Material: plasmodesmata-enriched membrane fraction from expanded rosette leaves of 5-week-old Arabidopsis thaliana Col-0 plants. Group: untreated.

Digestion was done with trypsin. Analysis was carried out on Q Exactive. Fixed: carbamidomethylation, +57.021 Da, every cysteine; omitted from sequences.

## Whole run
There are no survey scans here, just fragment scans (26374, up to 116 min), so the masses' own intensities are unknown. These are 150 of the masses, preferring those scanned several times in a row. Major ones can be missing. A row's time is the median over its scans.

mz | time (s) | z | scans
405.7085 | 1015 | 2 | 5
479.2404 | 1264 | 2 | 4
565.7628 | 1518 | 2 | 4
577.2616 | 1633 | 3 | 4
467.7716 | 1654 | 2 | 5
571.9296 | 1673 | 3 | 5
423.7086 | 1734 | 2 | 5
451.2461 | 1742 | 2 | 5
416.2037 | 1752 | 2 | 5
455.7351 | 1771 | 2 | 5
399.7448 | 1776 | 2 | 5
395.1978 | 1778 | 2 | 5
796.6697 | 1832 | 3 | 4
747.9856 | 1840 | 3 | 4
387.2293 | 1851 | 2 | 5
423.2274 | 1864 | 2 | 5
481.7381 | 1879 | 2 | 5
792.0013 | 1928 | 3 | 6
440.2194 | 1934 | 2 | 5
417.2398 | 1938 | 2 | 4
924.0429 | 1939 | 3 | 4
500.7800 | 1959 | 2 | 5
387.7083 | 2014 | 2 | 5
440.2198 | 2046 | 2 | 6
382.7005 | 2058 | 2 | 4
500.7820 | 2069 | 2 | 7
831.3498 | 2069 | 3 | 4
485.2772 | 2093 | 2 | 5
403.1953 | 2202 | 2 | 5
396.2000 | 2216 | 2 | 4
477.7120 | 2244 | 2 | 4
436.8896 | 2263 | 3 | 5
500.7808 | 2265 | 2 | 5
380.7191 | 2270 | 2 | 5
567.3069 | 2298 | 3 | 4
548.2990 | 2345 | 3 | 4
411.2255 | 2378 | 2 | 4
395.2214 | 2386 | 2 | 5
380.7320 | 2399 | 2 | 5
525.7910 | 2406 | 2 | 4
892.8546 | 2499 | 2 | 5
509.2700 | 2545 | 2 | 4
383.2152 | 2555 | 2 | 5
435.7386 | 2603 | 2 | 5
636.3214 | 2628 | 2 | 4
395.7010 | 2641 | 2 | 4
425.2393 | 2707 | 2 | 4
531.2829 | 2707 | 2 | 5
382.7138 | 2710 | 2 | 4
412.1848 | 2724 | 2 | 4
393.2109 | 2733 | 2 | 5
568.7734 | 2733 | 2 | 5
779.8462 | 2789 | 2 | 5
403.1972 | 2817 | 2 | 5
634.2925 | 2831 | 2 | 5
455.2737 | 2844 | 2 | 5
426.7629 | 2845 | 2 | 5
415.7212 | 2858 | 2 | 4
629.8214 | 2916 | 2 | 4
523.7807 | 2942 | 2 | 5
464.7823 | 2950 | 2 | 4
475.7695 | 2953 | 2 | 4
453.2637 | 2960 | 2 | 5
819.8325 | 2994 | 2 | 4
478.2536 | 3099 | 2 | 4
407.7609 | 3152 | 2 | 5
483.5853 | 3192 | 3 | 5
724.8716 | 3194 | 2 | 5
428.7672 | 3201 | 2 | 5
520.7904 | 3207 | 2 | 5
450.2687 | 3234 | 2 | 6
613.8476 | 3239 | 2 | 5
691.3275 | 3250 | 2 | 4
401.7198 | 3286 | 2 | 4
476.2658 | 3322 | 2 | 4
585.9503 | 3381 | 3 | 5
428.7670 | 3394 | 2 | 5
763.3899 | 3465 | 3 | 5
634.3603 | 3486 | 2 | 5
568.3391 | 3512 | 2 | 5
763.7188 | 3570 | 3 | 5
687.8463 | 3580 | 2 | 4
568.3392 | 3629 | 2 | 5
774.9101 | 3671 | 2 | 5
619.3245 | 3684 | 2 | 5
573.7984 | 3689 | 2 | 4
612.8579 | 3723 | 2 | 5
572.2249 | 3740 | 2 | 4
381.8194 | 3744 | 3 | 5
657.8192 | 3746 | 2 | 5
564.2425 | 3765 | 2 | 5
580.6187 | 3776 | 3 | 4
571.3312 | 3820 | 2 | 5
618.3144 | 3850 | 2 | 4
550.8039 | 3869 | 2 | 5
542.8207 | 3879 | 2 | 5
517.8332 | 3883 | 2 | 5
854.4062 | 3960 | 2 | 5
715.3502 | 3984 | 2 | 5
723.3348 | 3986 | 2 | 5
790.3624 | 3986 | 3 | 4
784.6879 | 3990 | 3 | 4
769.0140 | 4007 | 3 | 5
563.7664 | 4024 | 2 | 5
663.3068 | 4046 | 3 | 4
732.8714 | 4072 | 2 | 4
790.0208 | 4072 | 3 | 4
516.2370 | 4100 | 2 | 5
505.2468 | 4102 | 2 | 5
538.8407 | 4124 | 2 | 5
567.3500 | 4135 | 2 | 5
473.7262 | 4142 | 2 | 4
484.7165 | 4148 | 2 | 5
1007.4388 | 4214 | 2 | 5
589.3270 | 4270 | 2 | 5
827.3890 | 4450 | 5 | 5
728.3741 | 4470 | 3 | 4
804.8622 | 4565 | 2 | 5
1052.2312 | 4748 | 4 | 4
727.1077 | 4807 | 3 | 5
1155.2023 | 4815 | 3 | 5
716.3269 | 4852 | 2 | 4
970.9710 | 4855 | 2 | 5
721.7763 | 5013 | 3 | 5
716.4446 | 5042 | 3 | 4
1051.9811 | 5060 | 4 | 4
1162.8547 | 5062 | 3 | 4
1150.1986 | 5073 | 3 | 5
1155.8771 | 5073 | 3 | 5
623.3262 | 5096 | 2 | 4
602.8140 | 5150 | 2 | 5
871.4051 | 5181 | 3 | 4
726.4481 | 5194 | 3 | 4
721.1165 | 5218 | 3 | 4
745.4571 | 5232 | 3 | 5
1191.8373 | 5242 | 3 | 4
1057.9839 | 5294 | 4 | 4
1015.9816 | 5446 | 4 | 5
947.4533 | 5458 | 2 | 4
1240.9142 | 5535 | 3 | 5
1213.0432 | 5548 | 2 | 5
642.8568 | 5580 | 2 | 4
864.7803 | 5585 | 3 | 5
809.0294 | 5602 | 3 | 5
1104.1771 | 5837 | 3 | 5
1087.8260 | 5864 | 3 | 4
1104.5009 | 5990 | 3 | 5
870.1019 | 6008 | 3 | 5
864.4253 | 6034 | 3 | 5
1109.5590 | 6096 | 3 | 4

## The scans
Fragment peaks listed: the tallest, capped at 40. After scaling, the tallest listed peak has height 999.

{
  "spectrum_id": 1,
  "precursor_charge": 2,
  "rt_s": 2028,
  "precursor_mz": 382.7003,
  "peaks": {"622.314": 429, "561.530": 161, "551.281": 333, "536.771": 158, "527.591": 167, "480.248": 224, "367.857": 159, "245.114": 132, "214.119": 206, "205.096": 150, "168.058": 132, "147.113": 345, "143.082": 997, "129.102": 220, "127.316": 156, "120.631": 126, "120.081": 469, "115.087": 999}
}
Peaks accounted for:
ion	m/z
a2+	115.087
F immonium	120.081
y1-H2O+	129.102
b2+	143.082
y1+	147.113
int. GF	205.096
b3+	214.119
y4+	480.248
y5+	551.281
y6+	622.314
Peptide matches:
#1 AAAAGFEK | 95%
From: Photosystem II CP43 reaction center protein (psbC, P56778)

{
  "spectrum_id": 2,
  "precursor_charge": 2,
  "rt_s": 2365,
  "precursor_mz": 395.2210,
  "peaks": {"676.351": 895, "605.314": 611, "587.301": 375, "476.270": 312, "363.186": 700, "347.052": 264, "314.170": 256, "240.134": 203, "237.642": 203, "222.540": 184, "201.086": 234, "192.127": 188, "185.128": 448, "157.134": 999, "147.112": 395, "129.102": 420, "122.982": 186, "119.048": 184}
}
Peaks accounted for:
ion	m/z
y1-H2O+	129.102
y1+	147.112
a2+	157.134
b2+	185.128
int. AE	201.086
b3+	314.170
y3+	363.186
y4+	476.270
y5-H2O+	587.301
y5+	605.314
y6+	676.351
Peptide matches:
#1 LAELSEK | 99%
From: Phosphoglycerate kinase 1, chloroplastic (PGK1, Q9LD57)

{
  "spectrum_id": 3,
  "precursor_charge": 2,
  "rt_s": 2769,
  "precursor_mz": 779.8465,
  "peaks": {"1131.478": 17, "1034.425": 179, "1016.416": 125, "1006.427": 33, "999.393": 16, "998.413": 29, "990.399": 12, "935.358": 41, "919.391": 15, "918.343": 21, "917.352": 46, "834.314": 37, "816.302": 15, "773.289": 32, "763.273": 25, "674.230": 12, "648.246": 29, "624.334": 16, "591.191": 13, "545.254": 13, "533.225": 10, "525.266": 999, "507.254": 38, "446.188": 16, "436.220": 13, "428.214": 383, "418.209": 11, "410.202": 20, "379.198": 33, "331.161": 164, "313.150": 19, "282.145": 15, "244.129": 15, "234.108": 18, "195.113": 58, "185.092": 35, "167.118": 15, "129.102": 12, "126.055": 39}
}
Peaks accounted for:
ion	m/z
int. PP-CO	167.118
int. PS	185.092
int. PP	195.113
y3+	234.108
b2+	244.129
int. PPS	282.145
b3-H2O+	313.150
b3+	331.161
int. PPPS	379.198
y5-H2O+	410.202
y5+	428.214
int. PPPSG	436.220
b4+	446.188
y6-H2O+	507.254
y6+	525.266
b5+	533.225
y7+	624.334
b6+	648.246
b7+	763.273
b8-H2O+	816.302
b8+	834.314
b9-H2O+	917.352
b9+	935.358
a10+	1006.427
b10-H2O+	1016.416
b10+	1034.425
b11+	1131.478
Peptide matches:
#1 DKSDSDDATVPPPSGA | 99%
From: At3g63160 (OEP6, Q9M1X3)

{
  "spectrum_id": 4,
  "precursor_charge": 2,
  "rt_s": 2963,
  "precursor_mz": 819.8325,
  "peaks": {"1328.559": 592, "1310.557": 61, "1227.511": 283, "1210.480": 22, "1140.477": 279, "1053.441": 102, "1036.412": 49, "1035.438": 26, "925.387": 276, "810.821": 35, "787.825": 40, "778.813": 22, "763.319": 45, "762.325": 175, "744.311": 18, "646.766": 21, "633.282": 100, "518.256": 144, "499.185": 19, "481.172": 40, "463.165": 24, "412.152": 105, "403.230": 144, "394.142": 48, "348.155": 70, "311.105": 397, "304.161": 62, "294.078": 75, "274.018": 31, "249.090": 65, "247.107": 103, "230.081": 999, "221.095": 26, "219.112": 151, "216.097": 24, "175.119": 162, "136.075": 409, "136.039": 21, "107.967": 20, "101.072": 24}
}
Peaks accounted for:
ion	m/z
Q immonium	101.072
Y immonium	136.075
y1+	175.119
int. SQ	216.097
int. M(ox)T-CO	221.095
b2-CH4SO+	247.107
int. M(ox)T	249.090
y2+	304.161
b2+	311.105
b3-CH4SO+	348.155
b3-H2O+	394.142
y3+	403.230
b3+	412.152
b4-H2O+	481.172
b4+	499.185
y4+	518.256
y5+	633.282
y6-H2O+	744.311
y6+	762.325
precursor-H2O++	810.821
y7+	925.387
y8-H2O+	1035.438
y8-NH3+	1036.412
y8+	1053.441
y9+	1140.477
y10-NH3+	1210.480
y10+	1227.511
y11-H2O+	1310.557
y11+	1328.559
Peptide matches:
#1 YM(ox)TSSQYEDDVER | 99%
From: Uncharacterized protein (AXX17_At5g42130, A0A178UIR5)

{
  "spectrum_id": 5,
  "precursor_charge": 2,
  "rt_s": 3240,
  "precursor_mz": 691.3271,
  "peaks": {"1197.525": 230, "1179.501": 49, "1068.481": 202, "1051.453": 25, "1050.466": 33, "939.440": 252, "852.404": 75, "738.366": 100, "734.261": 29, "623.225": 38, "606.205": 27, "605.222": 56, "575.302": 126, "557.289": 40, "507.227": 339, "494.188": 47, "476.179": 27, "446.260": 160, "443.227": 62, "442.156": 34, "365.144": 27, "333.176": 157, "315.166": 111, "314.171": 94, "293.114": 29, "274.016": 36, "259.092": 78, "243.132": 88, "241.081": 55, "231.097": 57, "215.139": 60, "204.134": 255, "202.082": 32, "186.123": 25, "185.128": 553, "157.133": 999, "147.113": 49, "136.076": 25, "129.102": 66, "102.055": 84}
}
Peaks accounted for:
ion	m/z
E immonium	102.055
y1-H2O+	129.102
Y immonium	136.076
y1+	147.113
a2+	157.133
b2+	185.128
y2-H2O+	186.123
int. SN	202.082
y2+	204.134
int. LE-CO	215.139
int. EE-CO	231.097
int. EE-H2O	241.081
int. LE	243.132
int. EE	259.092
int. YE	293.114
b3+	314.171
y3-H2O+	315.166
y3+	333.176
int. SNY	365.144
y4+	446.260
int. ESNY	494.188
y5-H2O+	557.289
y5+	575.302
y6+	738.366
y7+	852.404
y8+	939.440
y9-H2O+	1050.466
y9-NH3+	1051.453
y9+	1068.481
y10+	1197.525
Peptide matches:
#1 ALEESNYELEGK | 99%
From: Keratin, type I cytoskeletal 10 (KRT10, P13645, Homo sapiens) (or a close relative), a common contaminant

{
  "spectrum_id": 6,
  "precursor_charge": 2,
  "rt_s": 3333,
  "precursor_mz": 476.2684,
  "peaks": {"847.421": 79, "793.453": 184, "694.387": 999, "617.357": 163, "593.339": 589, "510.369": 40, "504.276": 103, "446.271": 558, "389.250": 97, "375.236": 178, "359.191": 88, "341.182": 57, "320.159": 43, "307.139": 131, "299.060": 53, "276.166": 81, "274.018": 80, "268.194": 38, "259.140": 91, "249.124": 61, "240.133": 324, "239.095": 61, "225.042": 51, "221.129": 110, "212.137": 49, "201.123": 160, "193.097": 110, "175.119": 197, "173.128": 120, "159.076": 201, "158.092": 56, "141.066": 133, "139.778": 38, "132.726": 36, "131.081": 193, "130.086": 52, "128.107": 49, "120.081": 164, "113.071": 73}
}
Peaks accounted for:
ion	m/z
F immonium	120.081
a2+	131.081
b2-H2O+	141.066
y1-NH3+	158.092
b2+	159.076
int. TV-CO	173.128
y1+	175.119
int. TV	201.123
int. TF-CO	221.129
b3-H2O+	240.133
int. TF	249.124
y2-NH3+	259.140
y2+	276.166
int. TFA	320.159
b4-H2O+	341.182
b4+	359.191
y3+	375.236
y4+	446.271
y5+	593.339
y6+	694.387
y7+	793.453
Peptide matches:
#1 GTVTFAVTR | 99%
From: EP1-like glycoprotein 2 (At1g78830, Q9ZVA2) (or a close relative)

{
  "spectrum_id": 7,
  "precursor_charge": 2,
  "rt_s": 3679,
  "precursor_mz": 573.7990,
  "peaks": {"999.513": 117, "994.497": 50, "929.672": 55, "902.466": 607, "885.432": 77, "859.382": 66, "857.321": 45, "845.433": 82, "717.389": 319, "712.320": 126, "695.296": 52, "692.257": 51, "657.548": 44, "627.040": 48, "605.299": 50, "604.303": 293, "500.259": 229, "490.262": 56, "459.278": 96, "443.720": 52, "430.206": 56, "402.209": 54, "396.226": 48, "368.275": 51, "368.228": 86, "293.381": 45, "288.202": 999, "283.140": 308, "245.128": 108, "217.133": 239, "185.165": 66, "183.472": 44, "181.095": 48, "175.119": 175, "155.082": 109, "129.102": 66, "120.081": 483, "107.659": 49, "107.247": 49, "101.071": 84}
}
Peaks accounted for:
ion	m/z
Q immonium	101.071
F immonium	120.081
int. PG	155.082
y1+	175.119
a2+	217.133
b2+	245.128
int. PGQ	283.140
y2+	288.202
int. PGQL	396.226
a4+	402.209
b4+	430.206
y4+	490.262
y9++	500.259
y5+	604.303
y6+	717.389
y7+	845.433
b8+	859.382
y8-NH3+	885.432
y8+	902.466
y9+	999.513
Peptide matches:
#1 FPGQLNSDLR | 99%
From: Tubulin beta-5 chain (TUBB5, P29513) (or a close relative)

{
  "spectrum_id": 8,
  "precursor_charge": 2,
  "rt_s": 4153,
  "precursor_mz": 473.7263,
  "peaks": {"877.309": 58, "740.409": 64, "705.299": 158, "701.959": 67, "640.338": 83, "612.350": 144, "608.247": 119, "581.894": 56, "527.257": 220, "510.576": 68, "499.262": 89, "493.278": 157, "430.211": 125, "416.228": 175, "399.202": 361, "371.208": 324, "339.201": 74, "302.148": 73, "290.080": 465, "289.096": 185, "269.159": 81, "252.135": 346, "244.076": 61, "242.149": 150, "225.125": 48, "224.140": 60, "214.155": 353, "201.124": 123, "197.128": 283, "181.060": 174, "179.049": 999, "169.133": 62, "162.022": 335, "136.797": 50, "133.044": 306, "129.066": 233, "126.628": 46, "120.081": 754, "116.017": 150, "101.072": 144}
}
Peaks accounted for:
ion	m/z
a1+	101.072
F immonium	120.081
C(cam) immonium	133.044
y1+	179.049
a2+	214.155
b2-H2O+	224.140
b2-NH3+	225.125
b2+	242.149
int. PPG	252.135
y2-H2O+	289.096
y2-NH3+	290.080
int. PGF	302.148
b3+	339.201
int. PPGF	399.202
b5+	493.278
int. PPGFQ	527.257
y5+	608.247
a6+	612.350
b6+	640.338
y6+	705.299
Peptide matches:
#1 QLPPGFQC | 98%
From: hypothetical protein (At1g12090, A0A178W1A4)

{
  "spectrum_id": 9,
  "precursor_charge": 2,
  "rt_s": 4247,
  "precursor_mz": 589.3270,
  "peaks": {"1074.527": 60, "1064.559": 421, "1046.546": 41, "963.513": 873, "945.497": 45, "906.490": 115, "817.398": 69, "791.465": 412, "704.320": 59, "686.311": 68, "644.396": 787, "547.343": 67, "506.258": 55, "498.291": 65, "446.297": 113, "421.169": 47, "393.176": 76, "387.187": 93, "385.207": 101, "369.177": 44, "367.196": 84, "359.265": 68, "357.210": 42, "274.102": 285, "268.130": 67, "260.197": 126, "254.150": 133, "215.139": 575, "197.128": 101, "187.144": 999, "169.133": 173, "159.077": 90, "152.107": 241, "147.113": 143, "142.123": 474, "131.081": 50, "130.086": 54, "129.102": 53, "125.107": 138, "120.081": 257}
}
Peaks accounted for:
ion	m/z
F immonium	120.081
y1-H2O+	129.102
y1-NH3+	130.086
int. TG-CO	131.081
y1+	147.113
int. TG	159.077
a2+	187.144
b2-H2O+	197.128
b2+	215.139
b3-H2O+	254.150
y2+	260.197
int. TGD	274.102
y3+	359.265
b4-H2O+	369.177
int. PTSV	385.207
b4+	387.187
int. TGDF	421.169
y4+	446.297
int. PTSVL	498.291
y5+	547.343
y6+	644.396
y7+	791.465
y8+	906.490
y9-H2O+	945.497
y9+	963.513
y10-H2O+	1046.546
y10+	1064.559
Peptide matches:
#1 LTGDFPTSVLK | 99%
From: At1g49750 (At1g49750, Q9FXA1)

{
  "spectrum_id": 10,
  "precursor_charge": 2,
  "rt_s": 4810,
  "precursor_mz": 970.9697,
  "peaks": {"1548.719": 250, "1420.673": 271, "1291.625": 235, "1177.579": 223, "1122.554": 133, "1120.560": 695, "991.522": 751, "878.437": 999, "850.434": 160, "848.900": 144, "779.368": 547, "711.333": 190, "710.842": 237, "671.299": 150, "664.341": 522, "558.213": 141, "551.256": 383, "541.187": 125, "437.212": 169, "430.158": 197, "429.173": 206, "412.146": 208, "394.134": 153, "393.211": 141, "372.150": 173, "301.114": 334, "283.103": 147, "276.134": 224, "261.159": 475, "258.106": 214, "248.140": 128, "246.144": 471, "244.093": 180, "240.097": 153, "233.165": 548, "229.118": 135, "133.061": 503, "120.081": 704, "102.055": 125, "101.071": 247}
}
Peaks accounted for:
ion	m/z
Q immonium	101.071
E immonium	102.055
F immonium	120.081
y1+	133.061
y2-NH3+	229.118
int. FI-CO	233.165
int. EQ-H2O	240.097
int. NE	244.093
y2+	246.144
int. QF-CO	248.140
int. EQ	258.106
int. FI	261.159
int. QF	276.134
int. EGN-H2O	283.103
int. EGN	301.114
int. NEQ	372.150
y3+	393.211
int. GNEQ	429.173
int. EGNE	430.158
b4+	437.212
b5+	551.256
b6+	664.341
b13++	710.842
b7+	779.368
b8+	878.437
b9+	991.522
b10+	1120.560
b11+	1177.579
b12+	1291.625
b13+	1420.673
b14+	1548.719
Peptide matches:
#1 LGEHNIDVLEGNEQFIN | 99%
From: Trypsin (P00761, Sus scrofa), a common contaminant

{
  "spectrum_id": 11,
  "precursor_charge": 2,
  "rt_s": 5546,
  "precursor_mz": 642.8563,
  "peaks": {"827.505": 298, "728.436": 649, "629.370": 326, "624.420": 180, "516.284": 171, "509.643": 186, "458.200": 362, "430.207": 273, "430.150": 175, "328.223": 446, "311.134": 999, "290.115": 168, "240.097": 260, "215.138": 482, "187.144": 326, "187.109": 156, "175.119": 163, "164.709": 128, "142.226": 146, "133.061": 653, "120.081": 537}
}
Peaks accounted for:
ion	m/z
F immonium	120.081
y1+	175.119
b2+	240.097
b3+	311.134
a4+	430.207
b4+	458.200
y4+	516.284
y5+	629.370
y6+	728.436
y7+	827.505
Peptide matches:
#1 (pyro)-QQAFVVINNLR | 99%
From: Peroxidase 12 (PER12, Q96520)

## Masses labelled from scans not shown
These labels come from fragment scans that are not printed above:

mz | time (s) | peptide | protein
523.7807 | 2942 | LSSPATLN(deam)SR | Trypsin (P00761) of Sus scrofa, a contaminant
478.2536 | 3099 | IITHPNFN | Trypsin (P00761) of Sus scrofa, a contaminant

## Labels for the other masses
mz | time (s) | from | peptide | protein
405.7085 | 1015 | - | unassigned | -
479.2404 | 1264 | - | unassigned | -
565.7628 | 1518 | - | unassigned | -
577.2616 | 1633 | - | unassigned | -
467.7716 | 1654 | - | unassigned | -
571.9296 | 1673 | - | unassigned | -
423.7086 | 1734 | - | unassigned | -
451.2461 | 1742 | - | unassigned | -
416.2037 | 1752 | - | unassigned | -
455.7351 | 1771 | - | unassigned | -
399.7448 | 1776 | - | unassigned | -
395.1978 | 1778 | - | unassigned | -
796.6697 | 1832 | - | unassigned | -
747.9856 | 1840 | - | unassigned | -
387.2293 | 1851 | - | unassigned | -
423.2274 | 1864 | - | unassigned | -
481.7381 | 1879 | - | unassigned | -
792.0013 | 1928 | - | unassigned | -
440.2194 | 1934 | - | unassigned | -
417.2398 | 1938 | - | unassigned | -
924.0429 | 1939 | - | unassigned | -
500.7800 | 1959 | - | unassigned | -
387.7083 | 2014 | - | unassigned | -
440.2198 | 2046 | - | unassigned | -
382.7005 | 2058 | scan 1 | AAAAGFEK | psbC
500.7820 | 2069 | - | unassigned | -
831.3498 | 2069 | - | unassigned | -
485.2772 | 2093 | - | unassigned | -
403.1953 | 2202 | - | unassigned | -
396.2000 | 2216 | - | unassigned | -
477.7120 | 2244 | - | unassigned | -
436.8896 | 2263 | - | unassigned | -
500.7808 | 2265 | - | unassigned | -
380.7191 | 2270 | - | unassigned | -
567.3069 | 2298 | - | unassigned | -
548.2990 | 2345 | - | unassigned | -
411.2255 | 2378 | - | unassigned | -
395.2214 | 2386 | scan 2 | LAELSEK | PGK1
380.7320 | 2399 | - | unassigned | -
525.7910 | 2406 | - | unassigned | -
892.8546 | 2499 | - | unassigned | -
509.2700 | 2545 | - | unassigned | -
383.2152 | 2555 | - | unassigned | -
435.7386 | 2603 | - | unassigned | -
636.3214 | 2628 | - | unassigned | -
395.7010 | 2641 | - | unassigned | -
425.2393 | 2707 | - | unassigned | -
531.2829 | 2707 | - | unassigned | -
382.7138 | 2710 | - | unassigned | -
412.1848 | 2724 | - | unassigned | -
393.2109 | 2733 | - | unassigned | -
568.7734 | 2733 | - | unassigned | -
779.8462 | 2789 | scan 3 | DKSDSDDATVPPPSGA | OEP6
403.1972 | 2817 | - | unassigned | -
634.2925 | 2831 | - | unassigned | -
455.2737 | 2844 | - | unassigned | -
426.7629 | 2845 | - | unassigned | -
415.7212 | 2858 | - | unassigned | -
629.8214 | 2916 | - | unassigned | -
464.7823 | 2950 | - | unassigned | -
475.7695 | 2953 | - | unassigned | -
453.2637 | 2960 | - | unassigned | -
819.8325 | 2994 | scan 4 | YM(ox)TSSQYEDDVER | Uncharacterized protein (A0A178UIR5)
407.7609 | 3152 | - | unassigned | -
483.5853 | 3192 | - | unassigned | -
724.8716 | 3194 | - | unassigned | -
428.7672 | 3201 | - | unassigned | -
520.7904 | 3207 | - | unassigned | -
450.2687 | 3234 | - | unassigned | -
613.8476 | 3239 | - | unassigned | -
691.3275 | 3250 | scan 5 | ALEESNYELEGK | KRT10 of Homo sapiens (or a close relative), a contaminant
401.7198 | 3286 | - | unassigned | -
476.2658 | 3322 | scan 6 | GTVTFAVTR | At1g78830 (or a close relative)
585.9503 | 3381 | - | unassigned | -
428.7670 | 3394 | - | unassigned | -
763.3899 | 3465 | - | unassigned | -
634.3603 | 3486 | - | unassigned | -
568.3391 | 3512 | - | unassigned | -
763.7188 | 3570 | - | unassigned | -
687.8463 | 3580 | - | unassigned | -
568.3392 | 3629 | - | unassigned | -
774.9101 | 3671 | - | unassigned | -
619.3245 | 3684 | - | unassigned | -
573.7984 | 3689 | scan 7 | FPGQLNSDLR | TUBB5 (or a close relative)
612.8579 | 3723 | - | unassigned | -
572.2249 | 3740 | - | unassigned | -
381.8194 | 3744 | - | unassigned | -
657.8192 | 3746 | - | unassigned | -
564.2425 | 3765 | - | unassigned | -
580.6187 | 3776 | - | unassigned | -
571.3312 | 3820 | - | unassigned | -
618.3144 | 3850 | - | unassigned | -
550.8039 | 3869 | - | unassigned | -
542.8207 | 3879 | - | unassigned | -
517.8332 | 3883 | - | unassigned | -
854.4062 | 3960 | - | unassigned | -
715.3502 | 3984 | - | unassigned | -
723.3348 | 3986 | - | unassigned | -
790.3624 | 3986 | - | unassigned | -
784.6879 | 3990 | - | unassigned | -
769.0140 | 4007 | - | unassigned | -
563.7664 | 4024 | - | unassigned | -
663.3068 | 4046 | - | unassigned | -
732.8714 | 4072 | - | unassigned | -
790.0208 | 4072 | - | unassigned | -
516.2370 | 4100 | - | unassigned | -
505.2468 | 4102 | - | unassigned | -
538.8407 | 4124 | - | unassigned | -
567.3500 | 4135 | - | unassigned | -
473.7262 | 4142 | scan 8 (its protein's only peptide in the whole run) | QLPPGFQC | hypothetical protein (A0A178W1A4) (rests on one peptide)
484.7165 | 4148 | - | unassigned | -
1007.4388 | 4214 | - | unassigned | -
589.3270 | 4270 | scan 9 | LTGDFPTSVLK | At1g49750 (Q9FXA1)
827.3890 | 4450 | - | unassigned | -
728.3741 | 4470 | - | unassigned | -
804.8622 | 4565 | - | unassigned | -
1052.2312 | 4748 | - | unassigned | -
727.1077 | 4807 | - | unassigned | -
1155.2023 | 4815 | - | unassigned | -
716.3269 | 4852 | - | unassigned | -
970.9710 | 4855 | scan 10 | LGEHNIDVLEGNEQFIN | Trypsin (P00761) of Sus scrofa, a contaminant
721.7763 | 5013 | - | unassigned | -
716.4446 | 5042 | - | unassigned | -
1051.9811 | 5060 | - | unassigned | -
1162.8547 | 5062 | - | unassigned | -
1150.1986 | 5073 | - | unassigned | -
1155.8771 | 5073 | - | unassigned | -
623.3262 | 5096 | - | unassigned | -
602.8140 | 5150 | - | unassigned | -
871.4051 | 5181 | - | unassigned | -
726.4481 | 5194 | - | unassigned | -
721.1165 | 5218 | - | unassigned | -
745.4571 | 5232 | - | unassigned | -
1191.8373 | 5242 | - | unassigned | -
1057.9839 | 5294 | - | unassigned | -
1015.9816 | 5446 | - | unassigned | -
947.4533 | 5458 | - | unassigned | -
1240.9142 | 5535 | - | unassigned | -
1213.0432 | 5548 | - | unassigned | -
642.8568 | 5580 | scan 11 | (pyro)-QQAFVVINNLR | PER12
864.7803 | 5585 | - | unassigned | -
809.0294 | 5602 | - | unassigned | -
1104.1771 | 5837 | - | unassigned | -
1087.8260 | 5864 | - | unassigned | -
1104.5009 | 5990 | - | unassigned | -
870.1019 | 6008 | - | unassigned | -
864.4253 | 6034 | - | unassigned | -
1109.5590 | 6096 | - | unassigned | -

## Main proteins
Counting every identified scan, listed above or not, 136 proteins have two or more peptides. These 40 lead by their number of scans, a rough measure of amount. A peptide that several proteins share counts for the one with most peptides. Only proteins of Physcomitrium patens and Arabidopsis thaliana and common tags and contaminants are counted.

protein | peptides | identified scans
Trypsin (P00761, Sus scrofa), a common contaminant | 30 | 198
ATP synthase subunit beta, chloroplastic (atpB, P19366) | 24 | 67
Bifunctional inhibitor/plant lipid transfer protein/seed storage helical domain-containing protein (AN1_LOCUS7698, A0A654ESF6) | 6 | 53
Ribulose bisphosphate carboxylase/oxygenase activase, chloroplastic (RCA, P10896) | 21 | 41
Peroxidase 12 (PER12, Q96520) | 13 | 40
Keratin, type II cytoskeletal 1 (KRT1, P04264, Homo sapiens), a common contaminant | 17 | 33
Phosphoglycerate kinase 1, chloroplastic (PGK1, Q9LD57) | 18 | 31
Eukaryotic aspartyl protease family protein (MOJ9.20, F4K5B9) | 16 | 31
At1g49750 (At1g49750, Q9FXA1) | 12 | 29
Leucine-rich repeat (LRR) family protein (At3g20820, Q9LT39) | 10 | 29
Keratin, type I cytoskeletal 10 (KRT10, P13645, Homo sapiens), a common contaminant | 18 | 27
Cytochrome f (petA, P56771) | 14 | 22
EP1-like glycoprotein 2 (At1g78830, Q9ZVA2) | 10 | 20
Keratin, type II cytoskeletal 2 epidermal (KRT2, P35908, Homo sapiens), a common contaminant | 12 | 17
Uncharacterized protein (AXX17_At5g42130, A0A178UIR5) | 7 | 16
Germin-like protein subfamily 3 member 3 (GER3, P94072) | 4 | 16
Protein PLASTID TRANSCRIPTIONALLY ACTIVE 16, chloroplastic (PTAC16, Q9STF2) | 11 | 15
Keratin, type I cytoskeletal 9 (KRT9, P35527, Homo sapiens), a common contaminant | 11 | 15
ATP synthase subunit alpha, chloroplastic (atpA, P56757) | 8 | 15
Peptidase A1 domain-containing protein (AXX17_At3g46910, A0A178VK55) | 8 | 13
Peptidase A1 domain-containing protein (At3g54400, A0A384KZH7) | 7 | 12
ATP synthase subunit delta, chloroplastic (ATPD, Q9SSS9) | 7 | 11
V-type proton ATPase catalytic subunit A (VHA-A, O23654) | 10 | 10
Glyceraldehyde-3-phosphate dehydrogenase GAPB, chloroplastic (GAPB, P25857) | 9 | 10
Ribulose bisphosphate carboxylase large chain (rbcL, O03042) | 7 | 10
ATP synthase subunit b, chloroplastic (atpF, P56759) | 6 | 10
At3g63160 (OEP6, Q9M1X3) | 3 | 10
Photosystem II CP43 reaction center protein (psbC, P56778) | 7 | 9
Photosystem I chlorophyll a/b-binding protein 3-1, chloroplastic (LHCA3, Q9SY97) | 4 | 9
Chaperone protein ClpC1, chloroplastic (CLPC1, Q9FI56) | 7 | 8
Elongation factor 1-alpha 1 (A1, P0DH99) | 6 | 8
Membrane-associated protein VIPP1, chloroplastic (VIPP1, O80796) | 6 | 8
Leucine-rich repeat (LRR) family protein (At1g33590, A0A1P8AWX3) | 6 | 8
Glyceraldehyde-3-phosphate dehydrogenase GAPC2, cytosolic (GAPC2, Q9FX54) | 5 | 7
Glyceraldehyde-3-phosphate dehydrogenase GAPA2, chloroplastic (GAPA2, Q9LPW0) (or a close relative) | 5 | 7
Tubulin beta-5 chain (TUBB5, P29513) | 5 | 7
Photosystem II 22 kDa protein, chloroplastic (PSBS, Q9XF91) | 5 | 7
ATP-dependent zinc metalloprotease FTSH 2, chloroplastic (FTSH2, O80860) | 6 | 6
ATP-dependent zinc metalloprotease FTSH 5, chloroplastic (FTSH5, Q9FH02) | 5 | 6
glucan endo-1,3-beta-D-glucosidase (At3g07320, A0A654F4Y2) | 5 | 6